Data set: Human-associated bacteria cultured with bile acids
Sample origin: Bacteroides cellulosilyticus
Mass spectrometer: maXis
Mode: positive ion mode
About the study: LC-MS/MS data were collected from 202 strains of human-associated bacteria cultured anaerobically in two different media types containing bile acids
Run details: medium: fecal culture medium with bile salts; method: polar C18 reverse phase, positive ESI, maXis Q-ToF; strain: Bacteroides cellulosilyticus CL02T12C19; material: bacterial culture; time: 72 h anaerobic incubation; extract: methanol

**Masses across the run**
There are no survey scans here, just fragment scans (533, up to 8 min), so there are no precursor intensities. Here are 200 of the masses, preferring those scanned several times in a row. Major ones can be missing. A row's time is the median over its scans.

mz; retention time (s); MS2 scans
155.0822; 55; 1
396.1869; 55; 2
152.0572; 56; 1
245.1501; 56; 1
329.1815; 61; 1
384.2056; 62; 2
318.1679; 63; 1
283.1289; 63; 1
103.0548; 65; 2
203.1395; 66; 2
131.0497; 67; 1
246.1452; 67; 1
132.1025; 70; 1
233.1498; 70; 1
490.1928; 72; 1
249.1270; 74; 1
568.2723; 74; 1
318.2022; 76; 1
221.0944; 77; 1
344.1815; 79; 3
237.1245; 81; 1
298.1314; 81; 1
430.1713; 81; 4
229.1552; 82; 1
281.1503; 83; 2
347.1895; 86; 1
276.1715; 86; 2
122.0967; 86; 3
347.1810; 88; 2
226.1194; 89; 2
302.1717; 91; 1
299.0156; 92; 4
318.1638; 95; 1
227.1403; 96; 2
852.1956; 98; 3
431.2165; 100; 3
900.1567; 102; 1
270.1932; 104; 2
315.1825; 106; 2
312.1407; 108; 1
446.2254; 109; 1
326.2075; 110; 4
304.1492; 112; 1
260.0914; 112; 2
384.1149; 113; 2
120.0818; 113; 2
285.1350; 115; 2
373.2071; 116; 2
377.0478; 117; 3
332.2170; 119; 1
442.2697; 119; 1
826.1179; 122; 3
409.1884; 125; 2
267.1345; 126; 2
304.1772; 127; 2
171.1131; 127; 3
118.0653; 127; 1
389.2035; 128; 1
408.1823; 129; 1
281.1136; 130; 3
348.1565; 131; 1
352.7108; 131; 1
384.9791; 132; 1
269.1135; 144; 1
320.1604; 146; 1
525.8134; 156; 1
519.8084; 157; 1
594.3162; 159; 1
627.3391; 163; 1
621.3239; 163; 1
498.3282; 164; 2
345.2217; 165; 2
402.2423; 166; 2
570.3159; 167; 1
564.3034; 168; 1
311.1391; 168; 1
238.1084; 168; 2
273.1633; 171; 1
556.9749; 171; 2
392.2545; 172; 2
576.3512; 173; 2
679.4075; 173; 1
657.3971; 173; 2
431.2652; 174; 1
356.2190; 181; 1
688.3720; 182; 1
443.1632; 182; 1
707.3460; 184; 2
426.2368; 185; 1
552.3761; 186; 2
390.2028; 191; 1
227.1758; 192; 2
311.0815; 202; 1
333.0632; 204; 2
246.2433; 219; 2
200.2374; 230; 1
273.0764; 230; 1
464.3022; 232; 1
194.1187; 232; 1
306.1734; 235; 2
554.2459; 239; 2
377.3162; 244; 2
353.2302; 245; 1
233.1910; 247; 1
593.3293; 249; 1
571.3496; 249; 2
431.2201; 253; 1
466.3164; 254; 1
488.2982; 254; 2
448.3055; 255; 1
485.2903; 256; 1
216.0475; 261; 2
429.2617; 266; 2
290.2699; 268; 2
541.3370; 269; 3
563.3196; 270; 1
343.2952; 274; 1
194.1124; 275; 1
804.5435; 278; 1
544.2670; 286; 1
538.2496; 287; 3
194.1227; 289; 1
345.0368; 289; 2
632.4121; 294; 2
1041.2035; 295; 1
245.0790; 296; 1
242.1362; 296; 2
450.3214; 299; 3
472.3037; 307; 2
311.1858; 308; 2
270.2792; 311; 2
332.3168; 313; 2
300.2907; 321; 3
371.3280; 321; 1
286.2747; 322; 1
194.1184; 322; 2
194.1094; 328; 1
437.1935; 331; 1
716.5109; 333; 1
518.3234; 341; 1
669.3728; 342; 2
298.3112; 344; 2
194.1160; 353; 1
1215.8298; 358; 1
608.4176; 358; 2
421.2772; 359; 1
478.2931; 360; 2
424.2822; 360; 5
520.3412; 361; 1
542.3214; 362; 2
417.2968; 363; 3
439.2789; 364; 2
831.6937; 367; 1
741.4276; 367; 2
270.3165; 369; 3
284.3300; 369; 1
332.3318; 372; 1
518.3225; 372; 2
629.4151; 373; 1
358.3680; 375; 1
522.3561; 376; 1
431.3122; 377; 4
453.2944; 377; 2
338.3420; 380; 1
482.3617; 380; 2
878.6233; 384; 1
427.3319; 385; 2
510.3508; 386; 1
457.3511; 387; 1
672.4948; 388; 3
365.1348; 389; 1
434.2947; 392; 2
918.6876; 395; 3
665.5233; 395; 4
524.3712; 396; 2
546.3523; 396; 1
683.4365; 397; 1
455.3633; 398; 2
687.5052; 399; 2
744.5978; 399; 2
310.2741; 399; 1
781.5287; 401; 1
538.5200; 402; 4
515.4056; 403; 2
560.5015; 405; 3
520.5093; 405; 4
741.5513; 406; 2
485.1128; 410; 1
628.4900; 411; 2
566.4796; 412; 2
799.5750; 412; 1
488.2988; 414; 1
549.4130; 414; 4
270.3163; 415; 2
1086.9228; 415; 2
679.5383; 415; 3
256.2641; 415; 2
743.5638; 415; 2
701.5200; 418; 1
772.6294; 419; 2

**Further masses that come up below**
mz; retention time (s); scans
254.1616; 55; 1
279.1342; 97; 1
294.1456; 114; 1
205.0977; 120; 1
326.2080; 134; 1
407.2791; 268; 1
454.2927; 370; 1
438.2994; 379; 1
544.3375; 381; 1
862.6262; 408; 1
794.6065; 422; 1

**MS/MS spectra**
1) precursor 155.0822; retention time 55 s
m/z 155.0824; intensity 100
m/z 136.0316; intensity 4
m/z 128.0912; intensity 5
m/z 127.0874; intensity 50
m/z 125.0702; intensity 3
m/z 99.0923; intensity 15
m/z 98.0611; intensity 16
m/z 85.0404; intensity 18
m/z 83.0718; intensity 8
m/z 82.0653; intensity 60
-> Likely Cyclo-prolylglycine, O=C1NCC(=O)N2CCCC12 or a close isomer (C7H10N2O2, [M+H]+). Estimated probability 0.79. Class: Carboxylic acids and derivatives.
Annotated peaks: 82.0653 C5H8N+ loss of C2H3NO2 | 85.0404 C3H5N2O+ loss of C4H6O | 98.0611 C5H8NO+ loss of C2H3NO | 99.0923 C5H11N2+ loss of C2O2 | 127.0874 C6H11N2O+ loss of CO | 155.0824 C7H11N2O2+ (precursor)

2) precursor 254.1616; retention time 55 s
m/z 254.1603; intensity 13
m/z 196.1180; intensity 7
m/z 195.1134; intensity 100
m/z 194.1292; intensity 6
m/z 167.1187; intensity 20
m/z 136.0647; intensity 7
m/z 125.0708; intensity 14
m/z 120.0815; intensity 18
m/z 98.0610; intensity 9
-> [M+H]+ of C11H19N5O2; a weak lead is Verpacamide A, NC(N)=NCCCC1NC(=O)C2CCCN2C1=O or something close to it. Estimated probability 0.66. Class: Carboxylic acids and derivatives.
Annotated peaks: 98.0610 C5H8NO+ | 120.0815 C8H10N+ | 125.0708 C6H9N2O+ | 167.1187 C9H15N2O+ loss of C2H5N3O | 194.1292 C10H16N3O+ loss of CH4N2O | 195.1134 C10H15N2O2+ loss of CH5N3 | 254.1603 C11H20N5O2+ (precursor)

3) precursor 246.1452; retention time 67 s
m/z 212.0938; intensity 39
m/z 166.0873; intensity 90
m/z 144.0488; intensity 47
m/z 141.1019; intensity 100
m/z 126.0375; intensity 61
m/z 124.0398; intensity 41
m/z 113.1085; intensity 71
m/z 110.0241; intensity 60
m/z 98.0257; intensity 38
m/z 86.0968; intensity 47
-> [M+H]+ of C10H19N3O4; a weak lead is Asn-Leu, CC(C)CC(NC(=O)C(N)CC(N)=O)C(=O)O or something close to it. This scan alone may not settle the call. Estimated probability 0.51.
Annotated peaks: 86.0968 C5H12N+ | 110.0241 C5H4NO2+ | 113.1085 C6H13N2+ | 124.0398 C6H6NO2+ | 141.1019 C7H13N2O+ | 166.0873 C9H12NO2+

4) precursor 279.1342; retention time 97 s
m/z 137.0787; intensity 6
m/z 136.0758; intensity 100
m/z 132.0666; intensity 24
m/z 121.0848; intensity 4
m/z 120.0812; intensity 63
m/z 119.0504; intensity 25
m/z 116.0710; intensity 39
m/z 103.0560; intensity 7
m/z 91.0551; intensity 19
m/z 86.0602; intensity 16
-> Level 3: C14H18N2O4 | [M+H]+ | tyrosyl-proline or isomer | NC(Cc1ccc(O)cc1)C(=O)N1CCCC1C(=O)O.
Annotated peaks: 91.0551 C7H7+ | 116.0710 C5H10NO2+ | 119.0504 C8H7O+ | 120.0812 C8H10N+ | 132.0666 C5H10NO3+ | 136.0758 C8H10NO+

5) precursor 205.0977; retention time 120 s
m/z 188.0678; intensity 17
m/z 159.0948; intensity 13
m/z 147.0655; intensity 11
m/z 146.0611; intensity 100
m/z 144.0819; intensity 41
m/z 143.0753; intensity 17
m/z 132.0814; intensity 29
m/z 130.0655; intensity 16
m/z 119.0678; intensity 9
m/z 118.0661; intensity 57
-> [M+H]+ of C11H12N2O2, probably Tryptophan, NC(Cc1c[nH]c2ccccc12)C(=O)O. Estimated probability 0.70. Class: Indoles and derivatives.
Annotated peaks: 118.0661 C8H8N+ (*c1c[nH]c2ccccc12) | 130.0655 C9H8N+ indolylmethyl (quinolinium) | 132.0814 C9H10N+ (*Cc1c[nH]c2ccccc12) | 144.0819 C10H10N+ loss of CH3NO2 | 146.0611 C9H8NO+ loss of C2H5NO
Chance of each structure for C11H12N2O2 [M+H]+: Tryptophan, NC(Cc1c[nH]c2ccccc12)C(=O)O (0.70) | something else (0.30)

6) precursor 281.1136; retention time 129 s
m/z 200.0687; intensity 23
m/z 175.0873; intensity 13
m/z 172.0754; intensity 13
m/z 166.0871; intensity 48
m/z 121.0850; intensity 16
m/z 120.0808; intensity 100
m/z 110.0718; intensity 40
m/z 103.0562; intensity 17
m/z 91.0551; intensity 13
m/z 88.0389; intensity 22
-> Asp-Phe, NC(CC(=O)O)C(=O)NC(Cc1ccccc1)C(=O)O or a close isomer (C13H16N2O5, [M+H]+). Estimated probability 1.00. Class: Carboxylic acids and derivatives.
Annotated peaks: 88.0389 C3H6NO2+ | 91.0551 C7H7+ | 120.0808 C8H10N+ | 166.0871 C9H12NO2+ | 172.0754 C11H10NO+ | 175.0873 C10H11N2O+ | 200.0687 C9H12O5+•

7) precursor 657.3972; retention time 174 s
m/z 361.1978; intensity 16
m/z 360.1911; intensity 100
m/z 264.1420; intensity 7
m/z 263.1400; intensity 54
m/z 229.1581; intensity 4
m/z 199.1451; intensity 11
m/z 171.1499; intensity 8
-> Likely CC(C)C(N)C(=O)NC(C(=O)NC(C(=O)N1CCCC1C(=O)N1CCCC1C(=O)NC(Cc1ccccc1)C(=O)O)C(C)C)C(C)C or a close isomer (C34H52N6O7, [M+H]+). Estimated probability 0.70.
Annotated peaks: 171.1499 C9H19N2O+ | 199.1451 C10H19N2O2+ | 263.1400 C14H19N2O3+

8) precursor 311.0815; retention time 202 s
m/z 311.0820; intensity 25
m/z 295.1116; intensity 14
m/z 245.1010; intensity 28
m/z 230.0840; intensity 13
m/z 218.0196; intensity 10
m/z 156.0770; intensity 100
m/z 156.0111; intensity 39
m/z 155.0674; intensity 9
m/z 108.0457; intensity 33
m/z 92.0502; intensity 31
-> [M+H]+ of C12H14N4O4S. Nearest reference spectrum Sulfadimethoxine, COc1cc(NS(=O)(=O)c2ccc(N)cc2)nc(OC)n1; the fit is partial, so an isomer is as likely. The spectrum does not separate it from Sulfadoxine (COc1ncnc(NS(=O)(=O)c2ccc(N)cc2)c1OC).
Annotated peaks: 92.0502 C6H6N+ | 108.0457 C6H6NO+ | 156.0111 C6H6NO2S+ | 156.0770 C6H10N3O2+ | 311.0820 C12H15N4O4S+ (precursor)

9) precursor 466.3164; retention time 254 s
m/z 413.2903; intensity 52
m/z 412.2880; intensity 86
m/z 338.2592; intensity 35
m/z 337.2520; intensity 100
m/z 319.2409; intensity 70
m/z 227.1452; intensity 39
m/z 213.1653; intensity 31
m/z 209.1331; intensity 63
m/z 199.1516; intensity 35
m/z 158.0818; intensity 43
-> Tentative: glycocholic acid (C26H43NO6, [M+H]+), CC(CCC(O)=NCC(=O)O)C1CCC2C3C(O)CC4CC(O)CCC4(C)C3CC(O)C12C, or a close isomer.
Annotated peaks: 158.0818 C7H12NO3+ | 209.1331 C16H17+ | 213.1653 C16H21+ | 227.1452 C16H19O+ | 337.2520 C24H33O+ | 338.2592 C24H34O+• | 412.2880 C26H38NO3+ loss of 3 H2O | 413.2903 C23H41O6+ loss of C3H3N

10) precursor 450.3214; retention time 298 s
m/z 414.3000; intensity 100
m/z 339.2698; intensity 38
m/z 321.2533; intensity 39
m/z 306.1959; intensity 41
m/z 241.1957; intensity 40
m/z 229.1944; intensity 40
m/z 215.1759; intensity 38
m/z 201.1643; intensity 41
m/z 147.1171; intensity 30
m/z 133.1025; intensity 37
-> Likely glycodeoxycholic acid, CC(CCC(=O)NCC(=O)O)C1CCC2C3CCC4CC(O)CCC4(C)C3CC(O)C12C or a close isomer (C26H43NO5, [M+H]+).

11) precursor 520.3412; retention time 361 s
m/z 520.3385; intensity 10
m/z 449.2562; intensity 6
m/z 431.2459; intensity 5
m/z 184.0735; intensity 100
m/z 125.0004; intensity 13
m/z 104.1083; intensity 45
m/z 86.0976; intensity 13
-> lysophosphatidylcholine; LPC 18:2; C26H50NO7P; [M+H]+. Double-bond position and branching are not determined.
Annotated peaks: 86.0976 C5H12N+ | 104.1083 C5H14NO+ | 125.0004 C2H6O4P+ | 184.0735 C5H15NO4P+ | 520.3385 C26H51NO7P+ (precursor)

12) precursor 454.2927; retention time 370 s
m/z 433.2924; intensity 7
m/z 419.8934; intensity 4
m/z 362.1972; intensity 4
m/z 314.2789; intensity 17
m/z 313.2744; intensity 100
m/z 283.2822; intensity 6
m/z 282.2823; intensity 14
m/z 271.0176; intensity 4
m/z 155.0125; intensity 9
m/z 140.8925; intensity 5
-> LPE 16:0, C21H44NO7P, [M+H]+; lysophosphatidylethanolamine by its class-specific fragments. Branching and the place of the chain on the backbone are not determined.
Annotated peaks: 313.2744 C19H37O3+

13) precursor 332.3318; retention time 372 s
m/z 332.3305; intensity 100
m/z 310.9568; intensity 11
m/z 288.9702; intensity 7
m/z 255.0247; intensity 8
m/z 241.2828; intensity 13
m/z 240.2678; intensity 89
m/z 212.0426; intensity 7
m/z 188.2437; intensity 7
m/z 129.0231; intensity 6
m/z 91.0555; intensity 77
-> Benzyl-dimethyl-tetradecylammonium, CCCCCCCCCCCCCC[N+](C)(C)Cc1ccccc1 or a close isomer (C23H42N, [M]+). Estimated probability 0.96.
Annotated peaks: 91.0555 C7H7+ | 240.2678 C16H34N+ loss of C7H8 | 332.3305 C23H42N+ (precursor)
Chance of each structure: Benzyl-dimethyl-tetradecylammonium, CCCCCCCCCCCCCC[N+](C)(C)Cc1ccccc1 as [M]+ (0.33) | Piptamine(antibiotic), CCCCCCCCCCCCCCCN(C)Cc1ccccc1 as [M+H]+ (0.03) | something else (0.64)

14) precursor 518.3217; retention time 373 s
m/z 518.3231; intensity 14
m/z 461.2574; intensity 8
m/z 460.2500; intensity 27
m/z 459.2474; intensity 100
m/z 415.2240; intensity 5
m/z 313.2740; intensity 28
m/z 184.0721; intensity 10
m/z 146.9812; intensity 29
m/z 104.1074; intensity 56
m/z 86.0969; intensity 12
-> C24H50NO7P, [M+Na]+: LPC 16:0 or an isomer (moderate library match). Branching and the place of the chain on the backbone are not determined.
Annotated peaks: 86.0969 C5H12N+ | 104.1074 C5H14NO+ | 146.9812 C2H5NaO4P+ | 313.2740 C19H37O3+ | 415.2240 C19H37NaO6P+ | 459.2474 C21H41NaO7P+ loss of C3H9N | 518.3231 C24H50NNaO7P+ (precursor)

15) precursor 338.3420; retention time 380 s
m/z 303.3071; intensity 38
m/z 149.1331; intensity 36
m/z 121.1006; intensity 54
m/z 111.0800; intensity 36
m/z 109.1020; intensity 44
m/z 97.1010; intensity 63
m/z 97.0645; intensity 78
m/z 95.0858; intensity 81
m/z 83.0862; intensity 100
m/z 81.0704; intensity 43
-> Tentatively the lipid FA 22:1 amide (C22H43NO, [M+H]+). Estimated probability 0.53.
Annotated peaks: 81.0704 C6H9+ | 83.0862 C6H11+ | 95.0858 C7H11+ | 97.0645 C6H9O+ | 97.1010 C7H13+ | 109.1020 C8H13+ | 111.0800 C7H11O+ | 121.1006 C9H13+ | 149.1331 C11H17+ | 303.3071 C22H39+ loss of H2O + NH3

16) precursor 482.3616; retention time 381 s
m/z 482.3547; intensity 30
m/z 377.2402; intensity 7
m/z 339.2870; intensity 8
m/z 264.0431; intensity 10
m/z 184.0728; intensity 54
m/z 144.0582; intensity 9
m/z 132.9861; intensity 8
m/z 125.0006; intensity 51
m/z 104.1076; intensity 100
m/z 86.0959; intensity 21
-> Probably LPC O-16:0, C24H52NO6P, as [M+H]+. This scan alone may not settle the call. Estimated probability 0.85.
Annotated peaks: 86.0959 C5H12N+ | 104.1076 C5H14NO+ | 125.0006 C2H6O4P+ | 184.0728 C5H15NO4P+

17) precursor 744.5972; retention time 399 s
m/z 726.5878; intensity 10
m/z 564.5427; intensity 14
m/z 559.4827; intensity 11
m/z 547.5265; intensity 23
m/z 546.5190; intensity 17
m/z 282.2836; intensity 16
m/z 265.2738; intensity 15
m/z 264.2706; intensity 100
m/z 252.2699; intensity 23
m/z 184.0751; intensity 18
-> Tentatively the lipid HexCer 36:1;O3 (C42H81NO9, [M+H]+). Estimated probability 0.55.
Annotated peaks: 184.0751 C12H10NO+ | 252.2699 C17H34N+ | 264.2706 C18H34N+ | 546.5190 C40H66+• | 547.5265 C40H67+ | 726.5878 C42H80NO8+ loss of H2O

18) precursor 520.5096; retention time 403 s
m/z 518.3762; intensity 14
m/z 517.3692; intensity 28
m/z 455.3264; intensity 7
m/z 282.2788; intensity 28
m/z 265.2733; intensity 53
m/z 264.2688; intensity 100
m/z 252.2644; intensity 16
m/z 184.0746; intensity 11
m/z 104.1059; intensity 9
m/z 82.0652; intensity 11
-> Level 3: Cer 18:1;O2/16:0 | C34H67NO3 | [M+H-H2O]+.
Annotated peaks: 82.0652 C5H8N+ | 264.2688 C18H34N+ | 282.2788 C18H36NO+

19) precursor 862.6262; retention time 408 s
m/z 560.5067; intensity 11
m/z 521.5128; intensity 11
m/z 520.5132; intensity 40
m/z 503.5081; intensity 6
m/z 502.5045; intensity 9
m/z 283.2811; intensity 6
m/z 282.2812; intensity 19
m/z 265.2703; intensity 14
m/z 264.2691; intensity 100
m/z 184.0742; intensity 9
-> Tentative: Hex2Cer 18:1;O2/16:0 (C46H87NO13, [M+H]+).
Annotated peaks: 264.2691 C18H34N+ | 282.2812 C18H36NO+ | 520.5132 C34H66NO2+

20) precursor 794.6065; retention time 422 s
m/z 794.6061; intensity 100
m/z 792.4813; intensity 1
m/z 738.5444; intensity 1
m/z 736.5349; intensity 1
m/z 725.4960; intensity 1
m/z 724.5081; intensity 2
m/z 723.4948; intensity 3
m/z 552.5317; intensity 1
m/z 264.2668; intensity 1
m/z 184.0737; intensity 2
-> Level 3: PC O-38:5 | C46H84NO7P | [M+H]+. Only the total of carbons and double bonds is known.
Annotated peaks: 184.0737 C5H15NO4P+ | 736.5349 C42H75NO7P+ loss of C4H10 | 738.5444 C42H77NO7P+ loss of C4H8 | 794.6061 C46H85NO7P+ (precursor)

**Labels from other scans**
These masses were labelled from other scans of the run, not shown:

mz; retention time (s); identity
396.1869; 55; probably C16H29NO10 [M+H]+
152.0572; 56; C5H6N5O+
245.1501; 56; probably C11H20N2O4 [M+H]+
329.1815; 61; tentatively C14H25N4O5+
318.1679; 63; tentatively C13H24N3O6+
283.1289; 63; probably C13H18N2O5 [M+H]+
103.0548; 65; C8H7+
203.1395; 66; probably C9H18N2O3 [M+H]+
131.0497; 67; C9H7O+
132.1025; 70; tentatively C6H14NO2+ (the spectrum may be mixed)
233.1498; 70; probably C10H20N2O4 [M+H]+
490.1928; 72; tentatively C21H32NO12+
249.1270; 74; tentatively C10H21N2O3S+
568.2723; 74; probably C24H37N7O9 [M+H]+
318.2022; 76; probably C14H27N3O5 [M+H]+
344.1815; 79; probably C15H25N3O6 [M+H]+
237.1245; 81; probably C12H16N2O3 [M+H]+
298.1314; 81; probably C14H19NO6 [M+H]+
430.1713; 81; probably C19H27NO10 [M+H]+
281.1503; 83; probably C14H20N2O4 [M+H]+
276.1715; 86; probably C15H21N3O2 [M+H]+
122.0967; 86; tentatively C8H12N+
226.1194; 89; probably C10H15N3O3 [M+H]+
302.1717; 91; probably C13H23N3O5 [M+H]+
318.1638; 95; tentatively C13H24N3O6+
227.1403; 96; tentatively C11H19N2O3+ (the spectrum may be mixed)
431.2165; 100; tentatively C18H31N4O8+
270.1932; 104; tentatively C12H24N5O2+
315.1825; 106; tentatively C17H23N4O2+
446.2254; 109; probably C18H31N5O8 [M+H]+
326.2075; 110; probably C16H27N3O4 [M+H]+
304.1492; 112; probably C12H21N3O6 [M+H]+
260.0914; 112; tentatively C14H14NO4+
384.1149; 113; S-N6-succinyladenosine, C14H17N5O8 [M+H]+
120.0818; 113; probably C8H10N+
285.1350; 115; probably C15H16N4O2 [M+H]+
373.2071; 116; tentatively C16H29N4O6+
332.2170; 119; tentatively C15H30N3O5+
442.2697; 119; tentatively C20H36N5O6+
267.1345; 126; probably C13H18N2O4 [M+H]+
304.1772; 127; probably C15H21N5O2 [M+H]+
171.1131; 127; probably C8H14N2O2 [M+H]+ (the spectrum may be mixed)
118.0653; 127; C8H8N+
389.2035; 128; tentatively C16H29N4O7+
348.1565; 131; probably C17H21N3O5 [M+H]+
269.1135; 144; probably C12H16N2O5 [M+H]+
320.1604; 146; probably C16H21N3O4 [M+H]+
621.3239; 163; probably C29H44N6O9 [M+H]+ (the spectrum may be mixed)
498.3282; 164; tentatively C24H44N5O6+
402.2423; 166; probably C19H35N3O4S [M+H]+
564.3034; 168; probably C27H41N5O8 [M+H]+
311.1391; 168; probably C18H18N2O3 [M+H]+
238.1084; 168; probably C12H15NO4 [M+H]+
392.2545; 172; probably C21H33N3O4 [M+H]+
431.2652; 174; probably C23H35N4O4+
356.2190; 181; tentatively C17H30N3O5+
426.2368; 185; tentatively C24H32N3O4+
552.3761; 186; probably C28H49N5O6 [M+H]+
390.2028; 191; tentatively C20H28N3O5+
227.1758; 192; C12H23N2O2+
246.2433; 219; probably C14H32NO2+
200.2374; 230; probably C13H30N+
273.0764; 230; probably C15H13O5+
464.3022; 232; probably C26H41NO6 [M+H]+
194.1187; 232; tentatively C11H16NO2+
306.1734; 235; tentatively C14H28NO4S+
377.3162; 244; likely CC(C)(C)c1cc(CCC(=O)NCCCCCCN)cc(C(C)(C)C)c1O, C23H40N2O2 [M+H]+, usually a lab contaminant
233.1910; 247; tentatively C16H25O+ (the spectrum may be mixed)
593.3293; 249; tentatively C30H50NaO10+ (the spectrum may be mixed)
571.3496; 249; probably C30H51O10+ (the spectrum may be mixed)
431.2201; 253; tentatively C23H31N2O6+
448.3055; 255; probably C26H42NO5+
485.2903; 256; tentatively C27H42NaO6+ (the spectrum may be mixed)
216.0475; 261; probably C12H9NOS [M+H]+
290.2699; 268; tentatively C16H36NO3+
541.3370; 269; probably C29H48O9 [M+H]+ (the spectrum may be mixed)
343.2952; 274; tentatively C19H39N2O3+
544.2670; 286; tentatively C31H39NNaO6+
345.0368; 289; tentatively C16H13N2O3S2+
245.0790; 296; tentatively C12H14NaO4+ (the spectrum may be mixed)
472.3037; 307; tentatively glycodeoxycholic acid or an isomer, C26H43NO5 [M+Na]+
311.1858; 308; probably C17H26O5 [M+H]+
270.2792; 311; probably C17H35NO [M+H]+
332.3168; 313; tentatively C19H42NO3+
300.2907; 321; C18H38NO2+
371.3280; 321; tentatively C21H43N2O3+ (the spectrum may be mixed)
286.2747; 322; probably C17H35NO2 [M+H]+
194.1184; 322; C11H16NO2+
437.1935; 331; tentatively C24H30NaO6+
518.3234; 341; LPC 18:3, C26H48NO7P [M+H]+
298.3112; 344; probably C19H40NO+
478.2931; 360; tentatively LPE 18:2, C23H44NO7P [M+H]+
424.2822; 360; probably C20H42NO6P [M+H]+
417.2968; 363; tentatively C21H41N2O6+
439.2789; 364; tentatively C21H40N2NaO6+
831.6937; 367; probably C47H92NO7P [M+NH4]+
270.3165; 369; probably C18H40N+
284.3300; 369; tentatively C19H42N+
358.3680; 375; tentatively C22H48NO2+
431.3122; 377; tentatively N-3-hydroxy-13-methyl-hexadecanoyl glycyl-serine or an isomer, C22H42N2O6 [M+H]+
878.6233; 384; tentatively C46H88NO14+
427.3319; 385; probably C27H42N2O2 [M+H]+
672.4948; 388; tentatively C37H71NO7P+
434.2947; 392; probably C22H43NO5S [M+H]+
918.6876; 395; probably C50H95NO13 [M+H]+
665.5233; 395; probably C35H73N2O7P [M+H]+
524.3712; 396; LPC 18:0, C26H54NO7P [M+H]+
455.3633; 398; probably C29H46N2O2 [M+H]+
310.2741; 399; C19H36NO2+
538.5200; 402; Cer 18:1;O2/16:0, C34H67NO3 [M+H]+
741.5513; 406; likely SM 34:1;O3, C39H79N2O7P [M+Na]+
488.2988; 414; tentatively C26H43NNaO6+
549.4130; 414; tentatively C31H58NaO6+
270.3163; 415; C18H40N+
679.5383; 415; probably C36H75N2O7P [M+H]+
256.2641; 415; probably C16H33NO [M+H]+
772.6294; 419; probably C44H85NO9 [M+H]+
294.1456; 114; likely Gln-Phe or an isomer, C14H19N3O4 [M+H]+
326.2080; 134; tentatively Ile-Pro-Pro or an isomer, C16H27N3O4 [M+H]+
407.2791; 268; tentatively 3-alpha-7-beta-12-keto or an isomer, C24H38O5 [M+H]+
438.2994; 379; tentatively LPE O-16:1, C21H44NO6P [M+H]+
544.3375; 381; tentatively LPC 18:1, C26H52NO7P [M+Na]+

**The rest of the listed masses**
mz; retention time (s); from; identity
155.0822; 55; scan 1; likely Cyclo-prolylglycine or an isomer, C7H10N2O2 [M+H]+
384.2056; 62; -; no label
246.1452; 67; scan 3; tentatively Asn-Leu or an isomer, C10H19N3O4 [M+H]+
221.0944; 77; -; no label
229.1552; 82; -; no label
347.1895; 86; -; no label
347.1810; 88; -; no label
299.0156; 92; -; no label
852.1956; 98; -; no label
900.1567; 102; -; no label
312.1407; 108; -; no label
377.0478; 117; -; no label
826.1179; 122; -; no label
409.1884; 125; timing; probably [2M+H]+ of the molecule that gives 205.0977 (likely Tryptophan)
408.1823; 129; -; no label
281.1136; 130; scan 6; Asp-Phe or an isomer, C13H16N2O5 [M+H]+
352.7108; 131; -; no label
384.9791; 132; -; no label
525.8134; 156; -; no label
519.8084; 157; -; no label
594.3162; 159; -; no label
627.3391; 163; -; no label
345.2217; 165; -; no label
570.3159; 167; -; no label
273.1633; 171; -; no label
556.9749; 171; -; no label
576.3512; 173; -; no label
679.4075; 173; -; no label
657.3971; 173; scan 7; likely CC(C)C(N)C(=O)NC(C(=O)NC(C(=O)N1CCCC1C(=O)N1CCCC1C(=O)NC(Cc1ccccc1)C(=O)O)C(C)C)C(C)C or an isomer, C34H52N6O7 [M+H]+
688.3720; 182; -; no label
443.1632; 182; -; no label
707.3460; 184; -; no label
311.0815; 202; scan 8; tentatively Sulfadimethoxine or an isomer, C12H14N4O4S [M+H]+, often an added standard
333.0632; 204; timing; probably [M+Na]+ of the molecule that gives 311.0815 (tentatively Sulfadimethoxine or an isomer), often an added standard
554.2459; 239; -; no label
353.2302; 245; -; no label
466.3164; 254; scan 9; tentatively glycocholic acid or an isomer, C26H43NO6 [M+H]+
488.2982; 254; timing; probably [M+Na]+ of the molecule that gives 466.3164 (tentatively glycocholic acid or an isomer)
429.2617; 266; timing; probably [M+Na]+ of the molecule that gives 407.2791 (tentatively 3-alpha-7-beta-12-keto or an isomer)
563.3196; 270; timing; probably [M+Na]+ of the molecule that gives 541.3370 (C29H48O9)
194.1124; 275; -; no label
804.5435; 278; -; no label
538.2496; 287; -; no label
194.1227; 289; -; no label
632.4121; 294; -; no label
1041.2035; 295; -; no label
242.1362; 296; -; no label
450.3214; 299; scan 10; likely glycodeoxycholic acid or an isomer, C26H43NO5 [M+H]+
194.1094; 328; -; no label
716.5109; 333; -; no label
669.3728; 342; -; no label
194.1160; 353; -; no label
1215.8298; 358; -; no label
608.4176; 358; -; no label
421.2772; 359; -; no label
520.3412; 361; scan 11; LPC 18:2, C26H50NO7P [M+H]+
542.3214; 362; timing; probably [M+Na]+ of the molecule that gives 520.3412 (LPC 18:2)
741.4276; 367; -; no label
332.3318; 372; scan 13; Benzyl-dimethyl-tetradecylammonium or an isomer, C23H42N [M]+, usually a lab contaminant
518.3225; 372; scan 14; tentatively LPC 16:0 or an isomer, C24H50NO7P [M+Na]+
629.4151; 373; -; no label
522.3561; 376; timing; probably [M+H]+ of the molecule that gives 544.3375 (tentatively LPC 18:1)
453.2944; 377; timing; probably [M+Na]+ of the molecule that gives 431.3122 (C22H42N2O6)
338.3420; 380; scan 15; tentatively FA 22:1 amide, C22H43NO [M+H]+, usually a lab contaminant
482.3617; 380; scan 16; likely LPC O-16:0, C24H52NO6P [M+H]+
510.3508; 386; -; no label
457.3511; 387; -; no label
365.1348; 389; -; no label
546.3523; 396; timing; probably [M+Na]+ of the molecule that gives 524.3712 (LPC 18:0)
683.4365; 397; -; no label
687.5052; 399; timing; probably [M+Na]+ of the molecule that gives 665.5233 (C35H73N2O7P)
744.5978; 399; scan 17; tentatively HexCer 36:1;O3, C42H81NO9 [M+H]+
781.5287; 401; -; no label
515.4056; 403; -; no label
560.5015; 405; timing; probably [M+Na]+ of the molecule that gives 538.5200 (Cer 18:1;O2/16:0)
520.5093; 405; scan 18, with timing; probably [M+H-H2O]+ of the molecule that gives 538.5200 (Cer 18:1;O2/16:0)
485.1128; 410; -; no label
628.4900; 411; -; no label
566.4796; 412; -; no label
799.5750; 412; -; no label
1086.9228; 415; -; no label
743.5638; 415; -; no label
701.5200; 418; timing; probably [M+Na]+ of the molecule that gives 679.5383 (C36H75N2O7P)
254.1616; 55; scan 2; tentatively Verpacamide A or an isomer, C11H19N5O2 [M+H]+
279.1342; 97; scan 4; tentatively tyrosyl-proline or an isomer, C14H18N2O4 [M+H]+
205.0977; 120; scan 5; likely Tryptophan, C11H12N2O2 [M+H]+
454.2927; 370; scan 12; LPE 16:0, C21H44NO7P [M+H]+
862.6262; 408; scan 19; tentatively Hex2Cer 18:1;O2/16:0 or an isomer, C46H87NO13 [M+H]+
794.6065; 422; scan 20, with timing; PC O-38:5, C46H84NO7P [M+H]+, though it may just be [M+Na]+ of the molecule that gives 772.6294 (C44H85NO9)

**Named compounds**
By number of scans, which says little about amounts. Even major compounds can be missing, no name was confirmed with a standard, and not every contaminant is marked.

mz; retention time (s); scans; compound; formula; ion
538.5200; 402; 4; Cer 18:1;O2/16:0; C34H67NO3; [M+H]+
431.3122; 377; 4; tentatively N-3-hydroxy-13-methyl-hexadecanoyl glycyl-serine or an isomer; C22H42N2O6; [M+H]+
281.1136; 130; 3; Asp-Phe or an isomer; C13H16N2O5; [M+H]+
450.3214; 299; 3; likely glycodeoxycholic acid or an isomer; C26H43NO5; [M+H]+
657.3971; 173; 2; likely CC(C)C(N)C(=O)NC(C(=O)NC(C(=O)N1CCCC1C(=O)N1CCCC1C(=O)NC(Cc1ccccc1)C(=O)O)C(C)C)C(C)C or an isomer; C34H52N6O7; [M+H]+
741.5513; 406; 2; likely SM 34:1;O3; C39H79N2O7P; [M+Na]+
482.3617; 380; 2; likely LPC O-16:0; C24H52NO6P; [M+H]+
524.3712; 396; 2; LPC 18:0; C26H54NO7P; [M+H]+
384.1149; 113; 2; S-N6-succinyladenosine; C14H17N5O8; [M+H]+
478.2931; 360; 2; tentatively LPE 18:2; C23H44NO7P; [M+H]+
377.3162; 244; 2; likely CC(C)(C)c1cc(CCC(=O)NCCCCCCN)cc(C(C)(C)C)c1O, usually a lab contaminant; C23H40N2O2; [M+H]+
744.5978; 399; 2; tentatively HexCer 36:1;O3; C42H81NO9; [M+H]+
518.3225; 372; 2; tentatively LPC 16:0 or an isomer; C24H50NO7P; [M+Na]+
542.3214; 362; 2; LPC 18:2; C26H50NO7P; probably [M+Na]+
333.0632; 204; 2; tentatively Sulfadimethoxine or an isomer, often an added standard; C12H14N4O4S; probably [M+Na]+
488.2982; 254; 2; tentatively glycocholic acid or an isomer; C26H43NO6; probably [M+Na]+
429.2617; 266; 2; tentatively 3-alpha-7-beta-12-keto or an isomer; C24H38O5; probably [M+Na]+
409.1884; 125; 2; likely Tryptophan; C11H12N2O2; probably [2M+H]+
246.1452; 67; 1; tentatively Asn-Leu or an isomer; C10H19N3O4; [M+H]+
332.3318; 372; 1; Benzyl-dimethyl-tetradecylammonium or an isomer, usually a lab contaminant; C23H42N; [M]+
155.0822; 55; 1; likely Cyclo-prolylglycine or an isomer; C7H10N2O2; [M+H]+
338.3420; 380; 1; tentatively FA 22:1 amide, usually a lab contaminant; C22H43NO; [M+H]+
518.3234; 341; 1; LPC 18:3; C26H48NO7P; [M+H]+
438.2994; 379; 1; tentatively LPE O-16:1; C21H44NO6P; [M+H]+
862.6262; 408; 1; tentatively Hex2Cer 18:1;O2/16:0 or an isomer; C46H87NO13; [M+H]+
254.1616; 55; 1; tentatively Verpacamide A or an isomer; C11H19N5O2; [M+H]+
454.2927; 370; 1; LPE 16:0; C21H44NO7P; [M+H]+
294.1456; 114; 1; likely Gln-Phe or an isomer; C14H19N3O4; [M+H]+
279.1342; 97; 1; tentatively tyrosyl-proline or an isomer; C14H18N2O4; [M+H]+
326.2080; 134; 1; tentatively Ile-Pro-Pro or an isomer; C16H27N3O4; [M+H]+
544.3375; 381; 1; tentatively LPC 18:1; C26H52NO7P; [M+Na]+